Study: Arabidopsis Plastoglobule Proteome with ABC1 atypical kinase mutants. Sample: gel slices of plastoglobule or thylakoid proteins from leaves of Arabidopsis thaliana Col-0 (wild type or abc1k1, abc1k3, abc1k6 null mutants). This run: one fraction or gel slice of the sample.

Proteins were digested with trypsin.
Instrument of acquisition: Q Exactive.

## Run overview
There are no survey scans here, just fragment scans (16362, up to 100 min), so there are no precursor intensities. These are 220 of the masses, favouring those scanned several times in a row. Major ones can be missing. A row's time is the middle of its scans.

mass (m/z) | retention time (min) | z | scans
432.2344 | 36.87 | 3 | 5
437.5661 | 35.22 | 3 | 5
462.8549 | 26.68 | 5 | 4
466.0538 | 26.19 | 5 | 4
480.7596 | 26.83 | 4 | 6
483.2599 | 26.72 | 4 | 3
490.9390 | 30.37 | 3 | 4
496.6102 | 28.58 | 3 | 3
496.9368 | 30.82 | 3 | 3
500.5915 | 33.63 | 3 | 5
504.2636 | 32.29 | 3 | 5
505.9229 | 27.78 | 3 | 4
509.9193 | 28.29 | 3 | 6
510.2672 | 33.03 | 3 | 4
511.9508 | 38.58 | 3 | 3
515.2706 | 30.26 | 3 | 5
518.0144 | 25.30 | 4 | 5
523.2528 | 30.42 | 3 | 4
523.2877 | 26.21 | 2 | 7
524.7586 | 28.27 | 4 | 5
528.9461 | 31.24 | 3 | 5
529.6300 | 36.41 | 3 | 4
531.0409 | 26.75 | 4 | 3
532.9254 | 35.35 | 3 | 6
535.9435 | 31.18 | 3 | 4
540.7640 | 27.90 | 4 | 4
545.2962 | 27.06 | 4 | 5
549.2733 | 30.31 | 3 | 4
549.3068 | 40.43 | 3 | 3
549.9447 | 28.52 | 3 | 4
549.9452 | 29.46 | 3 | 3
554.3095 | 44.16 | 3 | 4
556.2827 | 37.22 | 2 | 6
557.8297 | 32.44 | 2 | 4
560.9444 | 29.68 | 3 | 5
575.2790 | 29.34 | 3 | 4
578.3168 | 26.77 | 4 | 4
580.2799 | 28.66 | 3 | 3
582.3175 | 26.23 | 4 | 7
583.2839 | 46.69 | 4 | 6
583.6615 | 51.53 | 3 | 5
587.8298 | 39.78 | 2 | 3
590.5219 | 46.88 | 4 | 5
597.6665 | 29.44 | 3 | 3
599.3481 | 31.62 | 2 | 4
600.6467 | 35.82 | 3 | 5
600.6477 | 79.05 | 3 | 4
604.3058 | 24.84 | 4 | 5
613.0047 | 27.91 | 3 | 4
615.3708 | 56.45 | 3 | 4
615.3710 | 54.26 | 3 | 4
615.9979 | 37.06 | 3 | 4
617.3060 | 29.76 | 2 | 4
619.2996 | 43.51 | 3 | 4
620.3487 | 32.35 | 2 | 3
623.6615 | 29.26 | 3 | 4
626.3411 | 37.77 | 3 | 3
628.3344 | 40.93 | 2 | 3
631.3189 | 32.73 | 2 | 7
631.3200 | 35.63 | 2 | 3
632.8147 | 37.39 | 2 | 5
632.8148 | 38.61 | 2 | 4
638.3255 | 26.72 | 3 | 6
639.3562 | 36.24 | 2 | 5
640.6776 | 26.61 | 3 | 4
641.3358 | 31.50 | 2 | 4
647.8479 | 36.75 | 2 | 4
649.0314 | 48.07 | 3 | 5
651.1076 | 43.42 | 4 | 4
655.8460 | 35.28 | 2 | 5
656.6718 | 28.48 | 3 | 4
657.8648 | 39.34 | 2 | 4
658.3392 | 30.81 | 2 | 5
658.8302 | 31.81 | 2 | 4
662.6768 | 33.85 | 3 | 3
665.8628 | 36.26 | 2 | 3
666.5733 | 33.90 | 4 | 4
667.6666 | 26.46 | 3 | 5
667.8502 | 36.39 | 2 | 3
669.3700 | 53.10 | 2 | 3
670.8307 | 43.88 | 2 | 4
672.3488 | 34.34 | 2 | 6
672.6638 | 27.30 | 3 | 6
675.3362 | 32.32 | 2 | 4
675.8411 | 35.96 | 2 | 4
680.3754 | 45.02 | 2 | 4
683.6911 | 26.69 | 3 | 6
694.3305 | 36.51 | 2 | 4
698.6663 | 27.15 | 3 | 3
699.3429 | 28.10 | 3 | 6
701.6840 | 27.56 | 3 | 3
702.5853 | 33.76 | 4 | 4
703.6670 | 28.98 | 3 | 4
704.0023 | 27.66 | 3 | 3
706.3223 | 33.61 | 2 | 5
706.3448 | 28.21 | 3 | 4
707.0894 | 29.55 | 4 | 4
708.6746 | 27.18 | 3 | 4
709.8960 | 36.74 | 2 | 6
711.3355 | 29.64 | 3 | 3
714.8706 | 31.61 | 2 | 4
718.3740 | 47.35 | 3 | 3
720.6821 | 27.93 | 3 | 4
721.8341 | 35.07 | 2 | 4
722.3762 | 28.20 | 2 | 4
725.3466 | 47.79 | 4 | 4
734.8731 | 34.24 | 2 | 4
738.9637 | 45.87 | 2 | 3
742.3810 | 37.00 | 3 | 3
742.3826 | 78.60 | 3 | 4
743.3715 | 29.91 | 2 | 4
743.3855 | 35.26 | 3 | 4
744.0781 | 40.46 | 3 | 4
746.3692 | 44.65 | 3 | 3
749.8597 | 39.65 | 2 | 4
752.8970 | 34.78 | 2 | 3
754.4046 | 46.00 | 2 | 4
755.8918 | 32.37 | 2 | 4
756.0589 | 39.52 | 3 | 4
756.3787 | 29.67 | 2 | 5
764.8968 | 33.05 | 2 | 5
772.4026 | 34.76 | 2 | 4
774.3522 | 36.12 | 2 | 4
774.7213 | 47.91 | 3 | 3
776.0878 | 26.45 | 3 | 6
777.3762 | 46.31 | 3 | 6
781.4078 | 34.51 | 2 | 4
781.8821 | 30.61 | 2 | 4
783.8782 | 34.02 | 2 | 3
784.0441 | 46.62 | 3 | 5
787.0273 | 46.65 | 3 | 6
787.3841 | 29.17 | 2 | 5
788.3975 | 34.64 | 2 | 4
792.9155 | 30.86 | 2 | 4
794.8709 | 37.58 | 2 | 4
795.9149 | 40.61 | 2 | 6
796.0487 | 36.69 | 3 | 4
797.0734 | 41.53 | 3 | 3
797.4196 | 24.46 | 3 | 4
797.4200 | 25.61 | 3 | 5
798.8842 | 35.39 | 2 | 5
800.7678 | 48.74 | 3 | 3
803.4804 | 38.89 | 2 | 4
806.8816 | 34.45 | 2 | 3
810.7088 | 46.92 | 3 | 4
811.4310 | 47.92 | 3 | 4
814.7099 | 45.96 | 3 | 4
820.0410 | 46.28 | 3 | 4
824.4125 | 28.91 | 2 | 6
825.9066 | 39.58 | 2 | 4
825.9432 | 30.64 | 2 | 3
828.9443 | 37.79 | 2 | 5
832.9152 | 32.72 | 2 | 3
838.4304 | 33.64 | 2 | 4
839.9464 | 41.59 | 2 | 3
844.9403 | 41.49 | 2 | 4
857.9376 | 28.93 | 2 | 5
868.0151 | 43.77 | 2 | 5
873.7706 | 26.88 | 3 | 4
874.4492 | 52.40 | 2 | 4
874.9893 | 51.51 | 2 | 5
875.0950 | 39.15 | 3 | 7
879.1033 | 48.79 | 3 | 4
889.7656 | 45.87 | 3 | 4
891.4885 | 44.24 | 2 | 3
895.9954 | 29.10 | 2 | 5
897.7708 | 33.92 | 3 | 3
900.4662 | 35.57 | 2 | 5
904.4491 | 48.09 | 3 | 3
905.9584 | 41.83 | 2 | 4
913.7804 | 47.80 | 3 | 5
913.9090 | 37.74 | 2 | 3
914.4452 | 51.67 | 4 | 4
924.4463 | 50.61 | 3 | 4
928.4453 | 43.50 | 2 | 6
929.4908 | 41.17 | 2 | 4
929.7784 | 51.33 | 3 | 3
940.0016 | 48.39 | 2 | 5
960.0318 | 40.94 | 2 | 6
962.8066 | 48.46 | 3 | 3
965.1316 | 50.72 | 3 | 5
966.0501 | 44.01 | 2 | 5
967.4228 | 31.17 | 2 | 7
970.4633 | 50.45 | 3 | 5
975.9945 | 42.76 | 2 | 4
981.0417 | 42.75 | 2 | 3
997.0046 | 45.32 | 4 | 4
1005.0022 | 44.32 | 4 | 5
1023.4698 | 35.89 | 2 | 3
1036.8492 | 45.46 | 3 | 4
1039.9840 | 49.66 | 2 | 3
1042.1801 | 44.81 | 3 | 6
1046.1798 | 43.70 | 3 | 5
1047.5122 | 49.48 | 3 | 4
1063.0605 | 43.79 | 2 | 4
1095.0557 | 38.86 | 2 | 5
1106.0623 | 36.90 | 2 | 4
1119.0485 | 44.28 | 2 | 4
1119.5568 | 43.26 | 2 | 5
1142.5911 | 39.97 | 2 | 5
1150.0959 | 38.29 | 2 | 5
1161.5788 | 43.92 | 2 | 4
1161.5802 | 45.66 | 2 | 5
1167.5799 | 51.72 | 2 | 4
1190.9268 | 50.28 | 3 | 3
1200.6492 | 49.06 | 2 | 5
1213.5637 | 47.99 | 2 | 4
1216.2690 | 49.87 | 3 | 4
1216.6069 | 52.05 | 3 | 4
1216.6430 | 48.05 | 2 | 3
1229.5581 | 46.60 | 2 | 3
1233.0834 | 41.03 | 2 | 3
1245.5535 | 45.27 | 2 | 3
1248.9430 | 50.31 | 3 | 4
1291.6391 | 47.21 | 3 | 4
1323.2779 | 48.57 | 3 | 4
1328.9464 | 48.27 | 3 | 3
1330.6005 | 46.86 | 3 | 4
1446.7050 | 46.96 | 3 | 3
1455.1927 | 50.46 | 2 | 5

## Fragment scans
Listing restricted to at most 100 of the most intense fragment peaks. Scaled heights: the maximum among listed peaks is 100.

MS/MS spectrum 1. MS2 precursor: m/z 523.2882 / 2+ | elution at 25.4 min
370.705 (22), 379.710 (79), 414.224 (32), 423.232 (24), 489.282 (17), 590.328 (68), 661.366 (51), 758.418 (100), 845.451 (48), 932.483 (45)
Leading candidate: LSSPATLNSR
Confidence in the match: 0.99
From: Trypsin (P00761, Sus scrofa), a common contaminant
Fragment ions: 370.705 -> y7-H2O++, 379.710 -> y7++, 414.224 -> y8-H2O++, 423.232 -> y8++, 489.282 -> y4, 590.328 -> y5, 661.366 -> y6, 758.418 -> y7, 845.451 -> y8, 932.483 -> y9

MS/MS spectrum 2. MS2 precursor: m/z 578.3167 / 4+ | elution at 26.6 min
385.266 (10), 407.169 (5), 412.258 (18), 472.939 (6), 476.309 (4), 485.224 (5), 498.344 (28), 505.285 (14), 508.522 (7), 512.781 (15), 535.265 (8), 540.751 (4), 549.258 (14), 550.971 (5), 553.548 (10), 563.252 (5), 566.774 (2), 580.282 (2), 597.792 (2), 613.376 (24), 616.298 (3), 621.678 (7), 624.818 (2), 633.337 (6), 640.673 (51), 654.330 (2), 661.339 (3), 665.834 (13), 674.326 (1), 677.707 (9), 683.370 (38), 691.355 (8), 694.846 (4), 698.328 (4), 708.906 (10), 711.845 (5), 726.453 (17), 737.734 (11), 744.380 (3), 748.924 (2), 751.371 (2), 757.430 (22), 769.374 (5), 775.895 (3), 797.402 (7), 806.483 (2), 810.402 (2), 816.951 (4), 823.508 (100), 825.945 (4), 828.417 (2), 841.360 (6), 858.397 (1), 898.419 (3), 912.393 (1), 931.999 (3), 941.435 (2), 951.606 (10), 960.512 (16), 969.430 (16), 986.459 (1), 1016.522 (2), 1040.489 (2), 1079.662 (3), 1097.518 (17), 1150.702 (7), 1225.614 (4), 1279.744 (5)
Leading candidate: VYKGPDHPHEAQKPLDLPIR
Confidence in the match: 0.99
From: Large ribosomal subunit protein uL13c (RPL13, Q9SYL9)
Fragment ions: 407.169 -> internal-GPDH, 412.258 -> y7++, 472.939 -> y12+++, 476.309 -> y8++, 498.344 -> y4, 505.285 -> y13+++, 512.781 -> y18++++, 550.971 -> y14+++, 553.548 -> y19++++, 613.376 -> y5, 616.298 -> b11++, 621.678 -> y16+++, 640.673 -> y17+++, 683.370 -> y18+++, 691.355 -> internal-PHEAQK, 708.906 -> y12++, 726.453 -> y6, 737.734 -> y19+++, 744.380 -> b13++, 748.924 -> y13-NH3++, 757.430 -> y13++, 797.402 -> b7, 806.483 -> y7-NH3, 816.951 -> y14-H2O++, 823.508 -> y7, 825.945 -> y14++, 931.999 -> y16++, 951.606 -> y8, 960.512 -> y17++, 1079.662 -> y9, 1150.702 -> y10, 1279.744 -> y11

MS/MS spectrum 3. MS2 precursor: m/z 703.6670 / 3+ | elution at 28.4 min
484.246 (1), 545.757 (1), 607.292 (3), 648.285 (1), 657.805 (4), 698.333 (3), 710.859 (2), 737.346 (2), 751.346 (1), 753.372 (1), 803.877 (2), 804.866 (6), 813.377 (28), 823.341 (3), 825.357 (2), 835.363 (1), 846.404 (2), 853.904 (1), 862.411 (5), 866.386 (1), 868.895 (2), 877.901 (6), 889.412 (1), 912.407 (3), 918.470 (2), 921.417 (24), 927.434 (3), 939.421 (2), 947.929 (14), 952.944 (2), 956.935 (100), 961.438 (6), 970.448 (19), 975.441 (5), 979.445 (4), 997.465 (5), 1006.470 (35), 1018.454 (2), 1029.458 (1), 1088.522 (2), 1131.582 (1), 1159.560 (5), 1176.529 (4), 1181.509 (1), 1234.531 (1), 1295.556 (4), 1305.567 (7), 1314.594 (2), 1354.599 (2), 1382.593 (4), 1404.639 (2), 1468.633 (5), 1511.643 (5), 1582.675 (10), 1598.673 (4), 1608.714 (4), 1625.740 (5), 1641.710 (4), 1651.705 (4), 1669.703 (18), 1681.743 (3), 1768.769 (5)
Leading candidate: PVASEPVDREYEEYNSPK
Confidence in the match: 0.99
From: Light-regulated protein 1, chloroplastic (LIR1, Q96500)
Fragment ions: 484.246 -> b5, 657.805 -> y10++, 737.346 -> y6, 751.346 -> b13++, 804.866 -> y13-NH3++, 813.377 -> y13++, 866.386 -> y7, 868.895 -> y14-H2O++, 877.901 -> y14++, 912.407 -> y15-H2O++, 921.417 -> y15++, 947.929 -> y16-H2O++, 956.935 -> y16++, 997.465 -> y17-H2O++, 1006.470 -> y17++, 1029.458 -> y8, 1314.594 -> y10, 1608.714 -> y13-NH3, 1625.740 -> y13

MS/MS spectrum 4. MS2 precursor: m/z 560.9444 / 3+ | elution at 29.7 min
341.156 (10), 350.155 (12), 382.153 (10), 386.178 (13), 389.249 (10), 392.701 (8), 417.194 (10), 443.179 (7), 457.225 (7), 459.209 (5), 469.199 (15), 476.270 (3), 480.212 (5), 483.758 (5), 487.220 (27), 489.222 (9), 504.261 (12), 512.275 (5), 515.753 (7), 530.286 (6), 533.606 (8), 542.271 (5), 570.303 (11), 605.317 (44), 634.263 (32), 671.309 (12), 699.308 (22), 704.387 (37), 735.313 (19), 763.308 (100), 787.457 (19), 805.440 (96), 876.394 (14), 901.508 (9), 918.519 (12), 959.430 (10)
Leading candidate: RNDTM[Oxidation]ELTVTDIEK
Confidence in the match: 0.99
From: ATP synthase subunit delta, chloroplastic (ATPD, Q9SSS9)
Fragment ions: 382.153 -> b6++, 386.178 -> b3, 459.209 -> internal-TDIE, 480.212 -> b8-H2O++, 487.220 -> b4, 489.222 -> b8++, 504.261 -> y4, 605.317 -> y5, 634.263 -> b5, 699.308 -> b6-CH4SO, 704.387 -> y6, 735.313 -> a6, 763.308 -> b6, 805.440 -> y7, 876.394 -> b7, 918.519 -> y8, 959.430 -> b8-H2O

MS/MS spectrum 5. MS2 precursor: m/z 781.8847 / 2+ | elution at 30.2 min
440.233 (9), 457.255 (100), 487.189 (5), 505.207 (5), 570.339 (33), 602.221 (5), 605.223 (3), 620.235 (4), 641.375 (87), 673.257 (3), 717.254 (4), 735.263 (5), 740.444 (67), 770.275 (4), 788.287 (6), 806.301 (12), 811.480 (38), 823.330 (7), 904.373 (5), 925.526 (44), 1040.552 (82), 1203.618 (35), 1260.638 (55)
Leading candidate: GGSTGYDNAVALPAGGR
Confidence in the match: 0.99
From: Oxygen-evolving enhancer protein 1-1, chloroplastic (PSBO1, P23321) (or a close relative)
Fragment ions: 457.255 -> y5, 505.207 -> b6-H2O, 570.339 -> y6, 620.235 -> b7-H2O, 641.375 -> y7, 735.263 -> b8-NH3, 740.444 -> y8, 806.301 -> b9-NH3, 811.480 -> y9, 823.330 -> b9, 925.526 -> y10, 1040.552 -> y11, 1203.618 -> y12, 1260.638 -> y13

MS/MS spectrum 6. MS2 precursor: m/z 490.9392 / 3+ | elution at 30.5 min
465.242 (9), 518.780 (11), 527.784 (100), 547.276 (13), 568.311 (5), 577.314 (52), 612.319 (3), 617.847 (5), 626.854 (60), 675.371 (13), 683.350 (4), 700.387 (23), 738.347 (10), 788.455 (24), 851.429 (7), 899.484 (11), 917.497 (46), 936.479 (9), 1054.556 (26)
Leading candidate: AFVVHELKDDLGK
Confidence in the match: 0.99
From: Superoxide dismutase [Cu-Zn] 2, chloroplastic (CSD2, O78310)
Fragment ions: 518.780 -> y9-H2O++, 527.784 -> y9++, 547.276 -> y5, 568.311 -> y10-H2O++, 577.314 -> y10++, 617.847 -> y11-H2O++, 626.854 -> y11++, 675.371 -> y6, 683.350 -> b6, 700.387 -> y12++, 788.455 -> y7, 899.484 -> y8-H2O, 917.497 -> y8, 1054.556 -> y9

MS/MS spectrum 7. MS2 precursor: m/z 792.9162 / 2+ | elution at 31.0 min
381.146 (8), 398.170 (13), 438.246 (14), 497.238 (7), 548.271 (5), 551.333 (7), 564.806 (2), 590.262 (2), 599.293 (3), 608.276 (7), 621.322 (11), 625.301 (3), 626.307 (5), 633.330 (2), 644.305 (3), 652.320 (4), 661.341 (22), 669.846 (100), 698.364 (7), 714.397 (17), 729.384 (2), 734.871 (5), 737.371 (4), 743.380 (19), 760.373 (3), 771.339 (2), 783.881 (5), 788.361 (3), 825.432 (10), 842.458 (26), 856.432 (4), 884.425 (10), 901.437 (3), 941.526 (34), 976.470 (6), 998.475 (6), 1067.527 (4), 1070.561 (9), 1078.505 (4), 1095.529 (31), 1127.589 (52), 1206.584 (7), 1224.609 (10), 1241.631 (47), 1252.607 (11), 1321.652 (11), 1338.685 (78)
Leading candidate: VFPNGEVQYLH[Carbamidomethyl]PK
Confidence in the match: 0.65
Not ruled out: VFPNGEVQYLHPK[Carbamidomethyl] [0.05]
From: Photosystem I reaction center subunit II-1, chloroplastic (psaD1, Q9S7H1) (or a close relative), if the peptide is right
Fragment ions for the first candidate: 398.170 -> internal-PNGE, 438.246 -> y3, 497.238 -> internal-PNGEV, 551.333 -> y4, 599.293 -> internal-QYLH[Carbamidomethyl], 621.322 -> y10++, 625.301 -> internal-PNGEVQ, 644.305 -> b6, 669.846 -> y11++, 714.397 -> y5, 734.871 -> y12-NH3++, 743.380 -> b7, 825.432 -> y6-NH3, 842.458 -> y6, 941.526 -> y7, 1070.561 -> y8, 1127.589 -> y9, 1224.609 -> y10-NH3, 1241.631 -> y10, 1321.652 -> y11-NH3, 1338.685 -> y11

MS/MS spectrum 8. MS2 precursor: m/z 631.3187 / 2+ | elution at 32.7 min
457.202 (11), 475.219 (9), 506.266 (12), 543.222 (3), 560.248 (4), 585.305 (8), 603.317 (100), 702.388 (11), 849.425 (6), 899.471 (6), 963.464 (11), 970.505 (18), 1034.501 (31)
Leading candidate: NIANM[Oxidation]VPPFDK
Confidence in the match: 0.99
From: Beta carbonic anhydrase 1, chloroplastic (BCA1, P27140) (or a close relative)
Fragment ions: 506.266 -> y4, 543.222 -> b5-NH3, 560.248 -> b5, 585.305 -> y5-H2O, 603.317 -> y5, 702.388 -> y6, 849.425 -> y7, 899.471 -> y8-CH4SO, 963.464 -> y8, 970.505 -> y9-CH4SO, 1034.501 -> y9

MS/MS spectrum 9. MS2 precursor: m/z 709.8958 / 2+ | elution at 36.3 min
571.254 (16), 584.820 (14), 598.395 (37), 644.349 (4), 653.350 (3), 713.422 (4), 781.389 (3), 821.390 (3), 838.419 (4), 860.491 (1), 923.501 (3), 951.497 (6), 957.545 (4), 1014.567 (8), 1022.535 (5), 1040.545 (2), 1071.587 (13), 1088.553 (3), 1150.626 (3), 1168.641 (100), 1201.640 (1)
Leading candidate: LHPGGPFDPLGLAK
Confidence in the match: 0.99
From: Chlorophyll a-b binding protein CP26, chloroplastic (LHCB5, Q9XF89)
Fragment ions: 571.254 -> internal-PGGPFD, 584.820 -> y12++, 598.395 -> y6, 644.349 -> y13-H2O++, 653.350 -> y13++, 713.422 -> y7, 821.390 -> b8, 860.491 -> y8, 957.545 -> y9, 1014.567 -> y10, 1071.587 -> y11, 1088.553 -> b11, 1150.626 -> y12-H2O, 1168.641 -> y12, 1201.640 -> b12

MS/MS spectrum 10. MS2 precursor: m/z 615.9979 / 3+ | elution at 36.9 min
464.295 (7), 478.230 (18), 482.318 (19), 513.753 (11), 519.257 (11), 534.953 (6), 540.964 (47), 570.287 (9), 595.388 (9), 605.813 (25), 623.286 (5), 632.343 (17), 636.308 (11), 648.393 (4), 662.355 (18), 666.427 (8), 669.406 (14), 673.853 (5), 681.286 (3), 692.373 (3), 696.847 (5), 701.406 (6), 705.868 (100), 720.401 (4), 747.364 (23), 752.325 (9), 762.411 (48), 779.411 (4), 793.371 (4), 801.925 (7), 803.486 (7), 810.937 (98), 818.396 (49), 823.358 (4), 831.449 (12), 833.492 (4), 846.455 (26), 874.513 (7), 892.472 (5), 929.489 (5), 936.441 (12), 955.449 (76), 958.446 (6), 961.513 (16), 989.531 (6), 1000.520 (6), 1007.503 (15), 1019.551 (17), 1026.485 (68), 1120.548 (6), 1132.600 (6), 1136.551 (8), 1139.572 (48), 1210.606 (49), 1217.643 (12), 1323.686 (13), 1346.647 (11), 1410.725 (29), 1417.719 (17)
Leading candidate: GPAPLSLALAHADIDEAGK
Confidence in the match: 0.99
From: Cytochrome b6-f complex iron-sulfur subunit, chloroplastic (petC, Q9ZR03)
Fragment ions: 478.230 -> y9++, 513.753 -> y10++, 540.964 -> y16+++, 570.287 -> y11++, 595.388 -> internal-PLSLAL, 605.813 -> y12++, 662.355 -> y13++, 696.847 -> y14-H2O++, 705.868 -> y14++, 747.364 -> y7, 762.411 -> y15++, 801.925 -> y16-H2O++, 810.937 -> y16++, 818.396 -> y8, 846.455 -> y17++, 955.449 -> y9, 1026.485 -> y10, 1139.572 -> y11, 1210.606 -> y12, 1323.686 -> y13, 1410.725 -> y14

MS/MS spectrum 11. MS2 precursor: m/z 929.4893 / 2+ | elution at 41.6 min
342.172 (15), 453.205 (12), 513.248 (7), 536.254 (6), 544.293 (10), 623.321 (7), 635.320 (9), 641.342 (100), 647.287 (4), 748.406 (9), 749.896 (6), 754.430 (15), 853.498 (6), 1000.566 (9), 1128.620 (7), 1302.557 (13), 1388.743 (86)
Leading candidate: AGNVQPYQFVLPPNWK
Confidence in the match: 0.99
From: PsbP domain-containing protein 6, chloroplastic (PPD6, Q9LXX5)
Fragment ions: 342.172 -> b4, 453.205 -> b5-NH3, 536.254 -> internal-PYQF, 544.293 -> y4, 635.320 -> internal-PYQFV, 641.342 -> y5, 748.406 -> internal-PYQFVL, 754.430 -> y6, 853.498 -> y7, 1000.566 -> y8, 1128.620 -> y9, 1388.743 -> y11

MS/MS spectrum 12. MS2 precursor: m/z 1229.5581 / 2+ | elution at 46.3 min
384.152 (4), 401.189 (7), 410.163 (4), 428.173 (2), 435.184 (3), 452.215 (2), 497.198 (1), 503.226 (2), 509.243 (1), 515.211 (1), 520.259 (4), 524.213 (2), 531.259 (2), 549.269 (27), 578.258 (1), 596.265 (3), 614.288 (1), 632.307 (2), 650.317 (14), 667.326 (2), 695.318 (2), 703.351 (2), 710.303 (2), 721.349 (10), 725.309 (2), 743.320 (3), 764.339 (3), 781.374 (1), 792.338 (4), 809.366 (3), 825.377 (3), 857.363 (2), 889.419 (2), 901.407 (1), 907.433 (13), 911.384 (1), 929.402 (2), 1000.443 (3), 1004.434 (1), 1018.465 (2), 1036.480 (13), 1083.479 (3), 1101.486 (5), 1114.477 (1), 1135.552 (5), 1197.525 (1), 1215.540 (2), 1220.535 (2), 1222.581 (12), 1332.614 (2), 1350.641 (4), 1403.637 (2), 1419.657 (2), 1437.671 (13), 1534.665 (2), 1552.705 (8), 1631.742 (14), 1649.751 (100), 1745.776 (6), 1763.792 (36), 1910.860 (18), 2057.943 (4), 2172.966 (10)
Leading candidate: WVDFFNPDSQSVEWATPW[Dioxidation]SK
Confidence in the match: 0.90
From: Chlorophyll a-b binding protein, chloroplastic (AN1_LOCUS1714, A0A654EA44)
Fragment ions: 401.189 -> b3, 435.184 -> y3-NH3, 452.215 -> y3, 509.243 -> internal-VDFF, 515.211 -> internal-PDSQS, 524.213 -> internal-DFFN, 531.259 -> y4-H2O, 549.269 -> y4, 632.307 -> y5-H2O, 650.317 -> y5, 667.326 -> a5, 695.318 -> b5, 703.351 -> y6-H2O, 721.349 -> y6, 781.374 -> a6, 792.338 -> b6-NH3, 809.366 -> b6, 825.377 -> y14++, 889.419 -> y7-H2O, 907.433 -> y7, 1018.465 -> y8-H2O, 1036.480 -> y8, 1135.552 -> y9, 1222.581 -> y10, 1332.614 -> y11-H2O, 1350.641 -> y11, 1419.657 -> y12-H2O, 1437.671 -> y12, 1534.665 -> b13-NH3, 1552.705 -> y13, 1631.742 -> y14-H2O, 1649.751 -> y14, 1745.776 -> y15-H2O, 1763.792 -> y15, 1910.860 -> y16, 2057.943 -> y17, 2172.966 -> y18

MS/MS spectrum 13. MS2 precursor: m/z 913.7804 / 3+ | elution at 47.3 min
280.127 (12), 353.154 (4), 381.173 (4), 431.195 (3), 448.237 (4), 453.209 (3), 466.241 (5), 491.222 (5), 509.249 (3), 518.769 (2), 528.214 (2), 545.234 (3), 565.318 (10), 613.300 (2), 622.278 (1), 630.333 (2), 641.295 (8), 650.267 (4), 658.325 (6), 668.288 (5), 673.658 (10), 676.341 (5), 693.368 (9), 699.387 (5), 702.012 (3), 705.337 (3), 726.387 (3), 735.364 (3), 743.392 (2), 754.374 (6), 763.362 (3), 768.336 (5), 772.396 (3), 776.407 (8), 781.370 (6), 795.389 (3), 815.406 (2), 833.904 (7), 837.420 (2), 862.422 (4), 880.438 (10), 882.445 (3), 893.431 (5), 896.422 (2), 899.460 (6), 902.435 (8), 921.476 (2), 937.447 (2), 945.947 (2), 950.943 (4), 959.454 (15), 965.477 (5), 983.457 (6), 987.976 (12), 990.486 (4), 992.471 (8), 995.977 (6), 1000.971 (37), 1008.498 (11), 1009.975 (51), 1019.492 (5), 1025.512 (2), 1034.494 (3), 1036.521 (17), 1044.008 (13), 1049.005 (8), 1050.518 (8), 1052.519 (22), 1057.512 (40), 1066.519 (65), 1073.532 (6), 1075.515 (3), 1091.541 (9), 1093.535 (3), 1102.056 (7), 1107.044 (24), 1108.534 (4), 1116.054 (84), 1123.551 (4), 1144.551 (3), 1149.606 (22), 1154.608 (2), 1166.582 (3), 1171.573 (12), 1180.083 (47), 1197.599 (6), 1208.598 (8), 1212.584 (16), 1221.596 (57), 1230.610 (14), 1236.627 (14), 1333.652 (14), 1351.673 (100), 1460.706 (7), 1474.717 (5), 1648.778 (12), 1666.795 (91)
Leading candidate: GPFENLLQHLSDPW[Dioxidation]HNTIVQTFN
Confidence in the match: 0.90
From: Chlorophyll a-b binding protein 4, chloroplastic (LHCA4, P27521)
Fragment ions: 280.127 -> y2, 381.173 -> y3, 431.195 -> b4, 453.209 -> internal-HLSD, 466.241 -> internal-QHLS, 491.222 -> y4-H2O, 518.769 -> b9++, 528.214 -> b5-NH3, 545.234 -> b5, 641.295 -> b6-NH3, 658.325 -> b6, 676.341 -> b12++, 754.374 -> b7-NH3, 781.370 -> internal-PW[Dioxidation]HNTI, 833.904 -> b14++, 862.422 -> y21+++, 882.445 -> b8-NH3, 893.431 -> b15-H2O++, 899.460 -> b8, 902.435 -> b15++, 950.943 -> b16-NH3++, 959.454 -> b16++, 1000.971 -> b17-H2O++, 1009.975 -> b17++, 1019.492 -> b9-NH3, 1036.521 -> b9, 1057.512 -> b18-H2O++, 1066.519 -> b18++, 1073.532 -> y9, 1107.044 -> b19-H2O++, 1116.054 -> b19++, 1149.606 -> b10, 1171.573 -> b20-NH3++, 1180.083 -> b20++, 1221.596 -> b21-H2O++, 1230.610 -> b21++, 1236.627 -> b11, 1333.652 -> b12-H2O, 1351.673 -> b12, 1648.778 -> b14-H2O, 1666.795 -> b14

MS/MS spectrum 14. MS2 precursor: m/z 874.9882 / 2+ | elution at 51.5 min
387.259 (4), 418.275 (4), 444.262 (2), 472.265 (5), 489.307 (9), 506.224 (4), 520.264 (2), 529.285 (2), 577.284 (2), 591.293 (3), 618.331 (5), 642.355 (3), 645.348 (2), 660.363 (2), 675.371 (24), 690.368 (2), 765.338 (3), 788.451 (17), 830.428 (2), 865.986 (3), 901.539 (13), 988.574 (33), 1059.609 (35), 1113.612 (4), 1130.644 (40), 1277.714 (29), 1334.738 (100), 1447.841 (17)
Leading candidate: VAMIGFAASLLGEALTGK
Confidence in the match: 0.99
From: Photosystem II 22 kDa protein, chloroplastic (PSBS, Q9XF91)
Fragment ions: 444.262 -> a5, 472.265 -> b5, 489.307 -> y5, 675.371 -> y7, 690.368 -> b7, 788.451 -> y8, 830.428 -> b9-H2O, 865.986 -> precursor-H2O++, 901.539 -> y9, 988.574 -> y10, 1059.609 -> y11, 1113.612 -> b12-H2O, 1130.644 -> y12, 1277.714 -> y13, 1334.738 -> y14

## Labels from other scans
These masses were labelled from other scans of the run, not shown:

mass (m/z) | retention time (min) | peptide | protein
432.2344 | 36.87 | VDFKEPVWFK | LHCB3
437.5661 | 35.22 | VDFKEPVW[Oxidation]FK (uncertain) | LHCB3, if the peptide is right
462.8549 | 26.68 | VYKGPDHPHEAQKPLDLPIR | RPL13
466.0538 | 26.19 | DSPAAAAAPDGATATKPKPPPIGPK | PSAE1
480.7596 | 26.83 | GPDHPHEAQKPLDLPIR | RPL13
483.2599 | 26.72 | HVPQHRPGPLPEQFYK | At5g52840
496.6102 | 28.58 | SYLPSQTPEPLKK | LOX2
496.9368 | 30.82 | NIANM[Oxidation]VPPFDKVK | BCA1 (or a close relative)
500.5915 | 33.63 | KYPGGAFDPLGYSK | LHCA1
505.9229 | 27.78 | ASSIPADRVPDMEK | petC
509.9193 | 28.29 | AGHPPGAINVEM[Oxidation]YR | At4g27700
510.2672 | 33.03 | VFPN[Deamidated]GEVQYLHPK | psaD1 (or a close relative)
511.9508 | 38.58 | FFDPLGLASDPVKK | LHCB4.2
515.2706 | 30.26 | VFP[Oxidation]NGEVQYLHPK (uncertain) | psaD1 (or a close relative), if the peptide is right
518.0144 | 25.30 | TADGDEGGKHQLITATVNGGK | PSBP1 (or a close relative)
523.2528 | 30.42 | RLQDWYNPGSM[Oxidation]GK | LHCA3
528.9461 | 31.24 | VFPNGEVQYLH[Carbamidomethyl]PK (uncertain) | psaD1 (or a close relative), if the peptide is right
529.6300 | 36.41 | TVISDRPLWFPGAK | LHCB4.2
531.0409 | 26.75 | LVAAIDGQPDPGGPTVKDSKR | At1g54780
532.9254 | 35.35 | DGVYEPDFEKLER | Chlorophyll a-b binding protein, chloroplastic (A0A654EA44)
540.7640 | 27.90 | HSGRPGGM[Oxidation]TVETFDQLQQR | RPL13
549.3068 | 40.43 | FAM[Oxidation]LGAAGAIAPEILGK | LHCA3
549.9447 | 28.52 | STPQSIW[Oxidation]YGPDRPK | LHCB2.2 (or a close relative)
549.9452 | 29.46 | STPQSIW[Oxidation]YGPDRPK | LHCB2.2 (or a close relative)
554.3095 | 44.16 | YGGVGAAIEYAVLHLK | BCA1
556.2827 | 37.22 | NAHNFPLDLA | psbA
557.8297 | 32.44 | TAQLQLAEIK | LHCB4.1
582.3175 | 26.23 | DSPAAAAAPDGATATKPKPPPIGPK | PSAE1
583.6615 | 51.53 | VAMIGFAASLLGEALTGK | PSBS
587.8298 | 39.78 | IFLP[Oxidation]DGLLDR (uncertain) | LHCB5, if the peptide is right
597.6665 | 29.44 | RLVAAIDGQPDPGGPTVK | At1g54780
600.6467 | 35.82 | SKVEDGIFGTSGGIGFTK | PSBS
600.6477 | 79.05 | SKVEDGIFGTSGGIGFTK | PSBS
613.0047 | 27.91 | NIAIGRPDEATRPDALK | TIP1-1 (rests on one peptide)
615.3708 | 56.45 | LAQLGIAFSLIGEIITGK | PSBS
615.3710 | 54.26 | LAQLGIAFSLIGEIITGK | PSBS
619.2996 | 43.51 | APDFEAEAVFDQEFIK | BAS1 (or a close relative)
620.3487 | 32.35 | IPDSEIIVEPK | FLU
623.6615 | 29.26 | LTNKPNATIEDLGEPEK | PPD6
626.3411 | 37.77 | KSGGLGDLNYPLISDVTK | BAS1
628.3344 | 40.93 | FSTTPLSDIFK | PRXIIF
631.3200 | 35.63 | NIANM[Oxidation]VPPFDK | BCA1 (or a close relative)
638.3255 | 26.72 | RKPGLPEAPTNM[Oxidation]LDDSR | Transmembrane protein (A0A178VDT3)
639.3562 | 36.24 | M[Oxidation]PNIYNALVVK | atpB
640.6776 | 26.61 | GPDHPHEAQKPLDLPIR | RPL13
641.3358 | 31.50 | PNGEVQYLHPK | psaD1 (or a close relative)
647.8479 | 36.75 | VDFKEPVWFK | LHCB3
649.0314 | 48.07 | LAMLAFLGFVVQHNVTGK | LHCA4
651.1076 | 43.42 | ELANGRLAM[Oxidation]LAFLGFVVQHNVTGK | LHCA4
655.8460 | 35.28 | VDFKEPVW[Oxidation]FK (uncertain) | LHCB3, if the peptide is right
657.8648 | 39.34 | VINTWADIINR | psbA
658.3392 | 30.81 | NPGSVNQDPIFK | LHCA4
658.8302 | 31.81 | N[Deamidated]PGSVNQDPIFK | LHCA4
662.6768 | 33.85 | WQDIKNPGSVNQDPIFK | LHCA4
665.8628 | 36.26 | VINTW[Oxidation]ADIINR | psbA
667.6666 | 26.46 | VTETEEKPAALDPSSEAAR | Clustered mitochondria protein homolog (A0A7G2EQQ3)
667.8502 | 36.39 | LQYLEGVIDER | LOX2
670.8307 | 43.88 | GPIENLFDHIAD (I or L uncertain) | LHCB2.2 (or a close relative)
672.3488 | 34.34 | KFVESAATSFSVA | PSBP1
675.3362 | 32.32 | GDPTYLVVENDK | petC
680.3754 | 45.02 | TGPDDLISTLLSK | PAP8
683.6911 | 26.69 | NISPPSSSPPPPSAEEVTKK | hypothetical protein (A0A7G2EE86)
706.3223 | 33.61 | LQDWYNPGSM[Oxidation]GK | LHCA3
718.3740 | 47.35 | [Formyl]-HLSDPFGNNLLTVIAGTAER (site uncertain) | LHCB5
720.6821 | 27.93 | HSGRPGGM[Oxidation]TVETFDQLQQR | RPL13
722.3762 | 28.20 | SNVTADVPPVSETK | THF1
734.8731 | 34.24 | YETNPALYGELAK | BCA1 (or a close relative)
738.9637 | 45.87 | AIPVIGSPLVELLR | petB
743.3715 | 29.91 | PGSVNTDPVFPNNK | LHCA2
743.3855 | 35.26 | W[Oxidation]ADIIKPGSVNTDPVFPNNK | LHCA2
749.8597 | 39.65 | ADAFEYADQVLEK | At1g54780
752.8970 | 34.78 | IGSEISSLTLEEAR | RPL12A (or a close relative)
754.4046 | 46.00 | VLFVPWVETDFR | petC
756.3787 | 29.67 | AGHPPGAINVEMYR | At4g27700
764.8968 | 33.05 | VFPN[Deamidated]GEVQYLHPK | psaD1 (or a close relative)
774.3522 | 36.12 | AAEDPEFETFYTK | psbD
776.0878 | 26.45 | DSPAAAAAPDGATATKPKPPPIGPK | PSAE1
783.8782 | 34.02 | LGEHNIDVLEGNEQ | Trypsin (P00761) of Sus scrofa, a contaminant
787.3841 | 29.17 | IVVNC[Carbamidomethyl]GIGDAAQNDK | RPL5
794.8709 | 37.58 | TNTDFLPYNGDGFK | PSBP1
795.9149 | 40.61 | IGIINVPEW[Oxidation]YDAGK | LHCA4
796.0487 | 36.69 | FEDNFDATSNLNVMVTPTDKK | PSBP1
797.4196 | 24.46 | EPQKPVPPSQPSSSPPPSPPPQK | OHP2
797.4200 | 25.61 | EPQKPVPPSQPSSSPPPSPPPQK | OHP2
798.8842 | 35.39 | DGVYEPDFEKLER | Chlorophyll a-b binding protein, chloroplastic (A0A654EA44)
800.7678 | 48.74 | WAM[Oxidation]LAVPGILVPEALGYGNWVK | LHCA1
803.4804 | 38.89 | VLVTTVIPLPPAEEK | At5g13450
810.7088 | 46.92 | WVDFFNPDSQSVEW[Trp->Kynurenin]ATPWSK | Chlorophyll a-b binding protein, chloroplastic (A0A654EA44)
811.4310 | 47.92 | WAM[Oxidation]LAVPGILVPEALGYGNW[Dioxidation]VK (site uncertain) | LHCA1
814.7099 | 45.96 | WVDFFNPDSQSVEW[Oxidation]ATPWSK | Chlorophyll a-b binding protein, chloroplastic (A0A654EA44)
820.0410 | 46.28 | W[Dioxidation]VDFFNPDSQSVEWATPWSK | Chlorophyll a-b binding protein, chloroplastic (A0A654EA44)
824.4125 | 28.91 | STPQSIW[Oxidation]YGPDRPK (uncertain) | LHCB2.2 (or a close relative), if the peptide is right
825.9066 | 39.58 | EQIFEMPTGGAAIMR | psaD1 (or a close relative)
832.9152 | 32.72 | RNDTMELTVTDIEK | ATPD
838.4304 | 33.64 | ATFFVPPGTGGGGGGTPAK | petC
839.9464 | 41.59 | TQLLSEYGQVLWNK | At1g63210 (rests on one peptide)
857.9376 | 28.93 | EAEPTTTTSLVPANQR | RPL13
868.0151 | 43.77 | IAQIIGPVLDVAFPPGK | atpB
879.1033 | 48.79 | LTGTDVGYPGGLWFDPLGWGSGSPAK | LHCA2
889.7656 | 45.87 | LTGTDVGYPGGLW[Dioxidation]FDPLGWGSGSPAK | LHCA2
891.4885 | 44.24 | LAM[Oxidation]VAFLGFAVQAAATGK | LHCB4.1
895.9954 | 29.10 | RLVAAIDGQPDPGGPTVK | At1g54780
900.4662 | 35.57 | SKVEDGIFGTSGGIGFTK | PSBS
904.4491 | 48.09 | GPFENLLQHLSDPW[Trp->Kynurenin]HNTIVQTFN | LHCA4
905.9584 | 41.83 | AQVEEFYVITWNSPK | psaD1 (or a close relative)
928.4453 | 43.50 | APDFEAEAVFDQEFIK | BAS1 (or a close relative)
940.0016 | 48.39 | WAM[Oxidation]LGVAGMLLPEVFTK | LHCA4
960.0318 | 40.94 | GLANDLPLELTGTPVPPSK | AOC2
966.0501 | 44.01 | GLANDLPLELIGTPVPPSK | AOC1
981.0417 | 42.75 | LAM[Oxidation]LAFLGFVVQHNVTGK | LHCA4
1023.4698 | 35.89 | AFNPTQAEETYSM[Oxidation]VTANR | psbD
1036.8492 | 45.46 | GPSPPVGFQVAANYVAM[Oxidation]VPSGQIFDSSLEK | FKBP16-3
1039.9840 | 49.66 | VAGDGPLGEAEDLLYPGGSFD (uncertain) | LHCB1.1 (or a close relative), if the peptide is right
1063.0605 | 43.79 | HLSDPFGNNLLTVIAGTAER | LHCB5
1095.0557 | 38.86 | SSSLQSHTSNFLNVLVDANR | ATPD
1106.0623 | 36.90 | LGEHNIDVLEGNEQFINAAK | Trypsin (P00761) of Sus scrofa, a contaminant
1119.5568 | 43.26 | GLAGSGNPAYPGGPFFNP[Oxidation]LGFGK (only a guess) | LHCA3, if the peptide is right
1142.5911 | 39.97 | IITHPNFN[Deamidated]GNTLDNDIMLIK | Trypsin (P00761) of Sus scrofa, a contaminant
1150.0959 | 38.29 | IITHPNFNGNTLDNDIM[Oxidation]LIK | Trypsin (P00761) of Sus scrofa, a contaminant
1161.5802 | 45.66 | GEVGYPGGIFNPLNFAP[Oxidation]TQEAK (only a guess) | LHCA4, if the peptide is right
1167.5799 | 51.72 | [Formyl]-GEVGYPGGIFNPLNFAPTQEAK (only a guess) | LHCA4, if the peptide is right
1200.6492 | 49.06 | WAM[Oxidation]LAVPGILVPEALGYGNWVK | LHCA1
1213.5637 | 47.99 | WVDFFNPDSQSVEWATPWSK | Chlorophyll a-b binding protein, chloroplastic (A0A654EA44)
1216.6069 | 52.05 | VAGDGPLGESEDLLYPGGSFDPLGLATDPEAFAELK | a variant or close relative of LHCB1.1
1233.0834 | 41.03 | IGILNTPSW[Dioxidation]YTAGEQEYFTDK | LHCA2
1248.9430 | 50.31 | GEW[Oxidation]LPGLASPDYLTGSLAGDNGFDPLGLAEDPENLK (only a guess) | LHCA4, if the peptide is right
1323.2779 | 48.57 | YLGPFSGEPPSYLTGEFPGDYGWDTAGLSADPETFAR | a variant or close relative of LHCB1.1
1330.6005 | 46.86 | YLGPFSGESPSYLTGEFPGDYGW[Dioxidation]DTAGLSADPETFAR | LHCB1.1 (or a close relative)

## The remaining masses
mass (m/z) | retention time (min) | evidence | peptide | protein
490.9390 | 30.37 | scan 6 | AFVVHELKDDLGK | CSD2
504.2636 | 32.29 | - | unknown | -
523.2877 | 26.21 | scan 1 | LSSPATLNSR | Trypsin (P00761) of Sus scrofa, a contaminant
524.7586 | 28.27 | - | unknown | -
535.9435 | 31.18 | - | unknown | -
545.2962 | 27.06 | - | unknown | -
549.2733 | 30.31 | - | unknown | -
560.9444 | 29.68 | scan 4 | RNDTM[Oxidation]ELTVTDIEK | ATPD
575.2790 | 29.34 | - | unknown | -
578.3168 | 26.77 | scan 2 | VYKGPDHPHEAQKPLDLPIR | RPL13
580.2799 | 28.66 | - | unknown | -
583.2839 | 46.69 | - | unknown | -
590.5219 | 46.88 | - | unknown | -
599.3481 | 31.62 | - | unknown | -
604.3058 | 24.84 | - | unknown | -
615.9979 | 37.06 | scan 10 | GPAPLSLALAHADIDEAGK | petC
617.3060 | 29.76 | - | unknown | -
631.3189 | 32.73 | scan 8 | NIANM[Oxidation]VPPFDK | BCA1 (or a close relative)
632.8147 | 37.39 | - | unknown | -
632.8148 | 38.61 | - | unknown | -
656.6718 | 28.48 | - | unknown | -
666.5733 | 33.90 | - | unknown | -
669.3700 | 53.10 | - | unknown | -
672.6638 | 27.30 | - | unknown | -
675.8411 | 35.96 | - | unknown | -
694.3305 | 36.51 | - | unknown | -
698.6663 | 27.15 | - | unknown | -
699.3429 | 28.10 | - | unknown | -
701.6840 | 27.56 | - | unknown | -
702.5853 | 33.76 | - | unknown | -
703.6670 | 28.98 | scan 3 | PVASEPVDREYEEYNSPK | LIR1
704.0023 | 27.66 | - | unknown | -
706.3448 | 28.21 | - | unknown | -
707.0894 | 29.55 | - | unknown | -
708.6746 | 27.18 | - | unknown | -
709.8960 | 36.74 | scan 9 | LHPGGPFDPLGLAK | LHCB5
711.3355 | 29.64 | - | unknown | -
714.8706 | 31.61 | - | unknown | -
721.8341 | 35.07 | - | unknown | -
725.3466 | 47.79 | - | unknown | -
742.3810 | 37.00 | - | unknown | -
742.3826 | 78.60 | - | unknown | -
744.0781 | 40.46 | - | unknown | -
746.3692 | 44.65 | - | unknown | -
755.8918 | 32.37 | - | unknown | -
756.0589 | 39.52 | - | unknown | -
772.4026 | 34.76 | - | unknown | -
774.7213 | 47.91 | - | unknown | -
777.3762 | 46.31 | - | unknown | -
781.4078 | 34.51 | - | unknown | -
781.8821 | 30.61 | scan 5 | GGSTGYDNAVALPAGGR | PSBO1 (or a close relative)
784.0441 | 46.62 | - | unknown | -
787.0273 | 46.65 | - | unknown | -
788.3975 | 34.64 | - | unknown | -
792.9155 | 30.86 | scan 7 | VFPNGEVQYLH[Carbamidomethyl]PK (uncertain) | psaD1 (or a close relative), if the peptide is right
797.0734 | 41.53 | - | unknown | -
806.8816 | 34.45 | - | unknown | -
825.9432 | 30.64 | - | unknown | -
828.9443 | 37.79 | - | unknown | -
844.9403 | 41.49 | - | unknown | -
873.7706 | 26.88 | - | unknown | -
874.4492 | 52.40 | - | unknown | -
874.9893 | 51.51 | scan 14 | VAMIGFAASLLGEALTGK | PSBS
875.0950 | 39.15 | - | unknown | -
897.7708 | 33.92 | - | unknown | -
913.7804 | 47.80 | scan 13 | GPFENLLQHLSDPW[Dioxidation]HNTIVQTFN | LHCA4
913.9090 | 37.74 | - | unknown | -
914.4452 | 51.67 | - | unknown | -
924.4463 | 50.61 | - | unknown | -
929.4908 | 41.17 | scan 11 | AGNVQPYQFVLPPNWK | PPD6
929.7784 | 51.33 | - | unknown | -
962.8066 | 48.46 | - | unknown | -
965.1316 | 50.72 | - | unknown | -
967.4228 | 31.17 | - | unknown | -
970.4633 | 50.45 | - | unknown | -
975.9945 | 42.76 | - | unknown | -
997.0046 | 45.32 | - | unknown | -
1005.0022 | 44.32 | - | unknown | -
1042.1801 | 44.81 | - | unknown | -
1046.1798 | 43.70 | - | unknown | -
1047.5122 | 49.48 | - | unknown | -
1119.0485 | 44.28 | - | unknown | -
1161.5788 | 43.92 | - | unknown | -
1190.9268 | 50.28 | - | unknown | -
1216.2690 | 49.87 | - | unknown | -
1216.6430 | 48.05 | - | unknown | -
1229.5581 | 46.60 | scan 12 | WVDFFNPDSQSVEWATPW[Dioxidation]SK | Chlorophyll a-b binding protein, chloroplastic (A0A654EA44)
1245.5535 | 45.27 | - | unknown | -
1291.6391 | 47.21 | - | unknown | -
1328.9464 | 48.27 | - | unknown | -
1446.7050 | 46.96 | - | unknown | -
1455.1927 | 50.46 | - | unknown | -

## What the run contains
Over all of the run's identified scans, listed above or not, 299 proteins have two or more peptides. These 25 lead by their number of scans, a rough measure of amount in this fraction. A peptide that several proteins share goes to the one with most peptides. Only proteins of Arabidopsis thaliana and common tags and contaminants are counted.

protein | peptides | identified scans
Chlorophyll a-b binding protein 4, chloroplastic (LHCA4, P27521) | 49 | 438
Trypsin (P00761, Sus scrofa), a common contaminant | 21 | 359
ATP synthase subunit delta, chloroplastic (ATPD, Q9SSS9) | 42 | 260
Chlorophyll a-b binding protein CP26, chloroplastic (LHCB5, Q9XF89) | 35 | 244
Photosystem I reaction center subunit II-1, chloroplastic (psaD1, Q9S7H1) (or a close relative) | 25 | 236
Chlorophyll a-b binding protein, chloroplastic (AN1_LOCUS1714, A0A654EA44) | 24 | 233
Photosystem II 22 kDa protein, chloroplastic (PSBS, Q9XF91) | 24 | 226
Chlorophyll a-b binding protein 6, chloroplastic (LHCA1, Q01667) | 27 | 161
Chlorophyll a-b binding protein 2, chloroplastic (LHCB1.1, P0CJ48) | 45 | 139
Photosystem I chlorophyll a/b-binding protein 3-1, chloroplastic (LHCA3, Q9SY97) | 19 | 135
Photosystem I chlorophyll a/b-binding protein 2, chloroplastic (LHCA2, Q9SYW8) | 24 | 89
Chlorophyll a-b binding protein CP29.1, chloroplastic (LHCB4.1, Q07473) | 15 | 88
Chlorophyll a-b binding protein 3, chloroplastic (LHCB3, Q9S7M0) | 23 | 75
Chlorophyll a-b binding protein 2.2, chloroplastic (LHCB2.2, Q9S7J7) | 18 | 74
Beta carbonic anhydrase 1, chloroplastic (BCA1, P27140) | 14 | 69
Large ribosomal subunit protein uL13c (RPL13, Q9SYL9) | 13 | 66
2-Cys peroxiredoxin BAS1, chloroplastic (BAS1, Q96291) | 14 | 61
Oxygen-evolving enhancer protein 2-1, chloroplastic (PSBP1, Q42029) | 10 | 57
UPF0603 protein At1g54780, chloroplastic (At1g54780, Q9ZVL6) | 15 | 50
Cytochrome b6-f complex iron-sulfur subunit, chloroplastic (petC, Q9ZR03) | 11 | 47
ATP synthase subunit beta, chloroplastic (atpB, P19366) | 19 | 40
Photosystem II D2 protein (psbD, P56761) | 12 | 39
Cytochrome b6 (petB, P56773) | 8 | 35
Cytochrome f (petA, P56771) | 15 | 31
Allene oxide cyclase 2, chloroplastic (AOC2, Q9LS02) | 9 | 29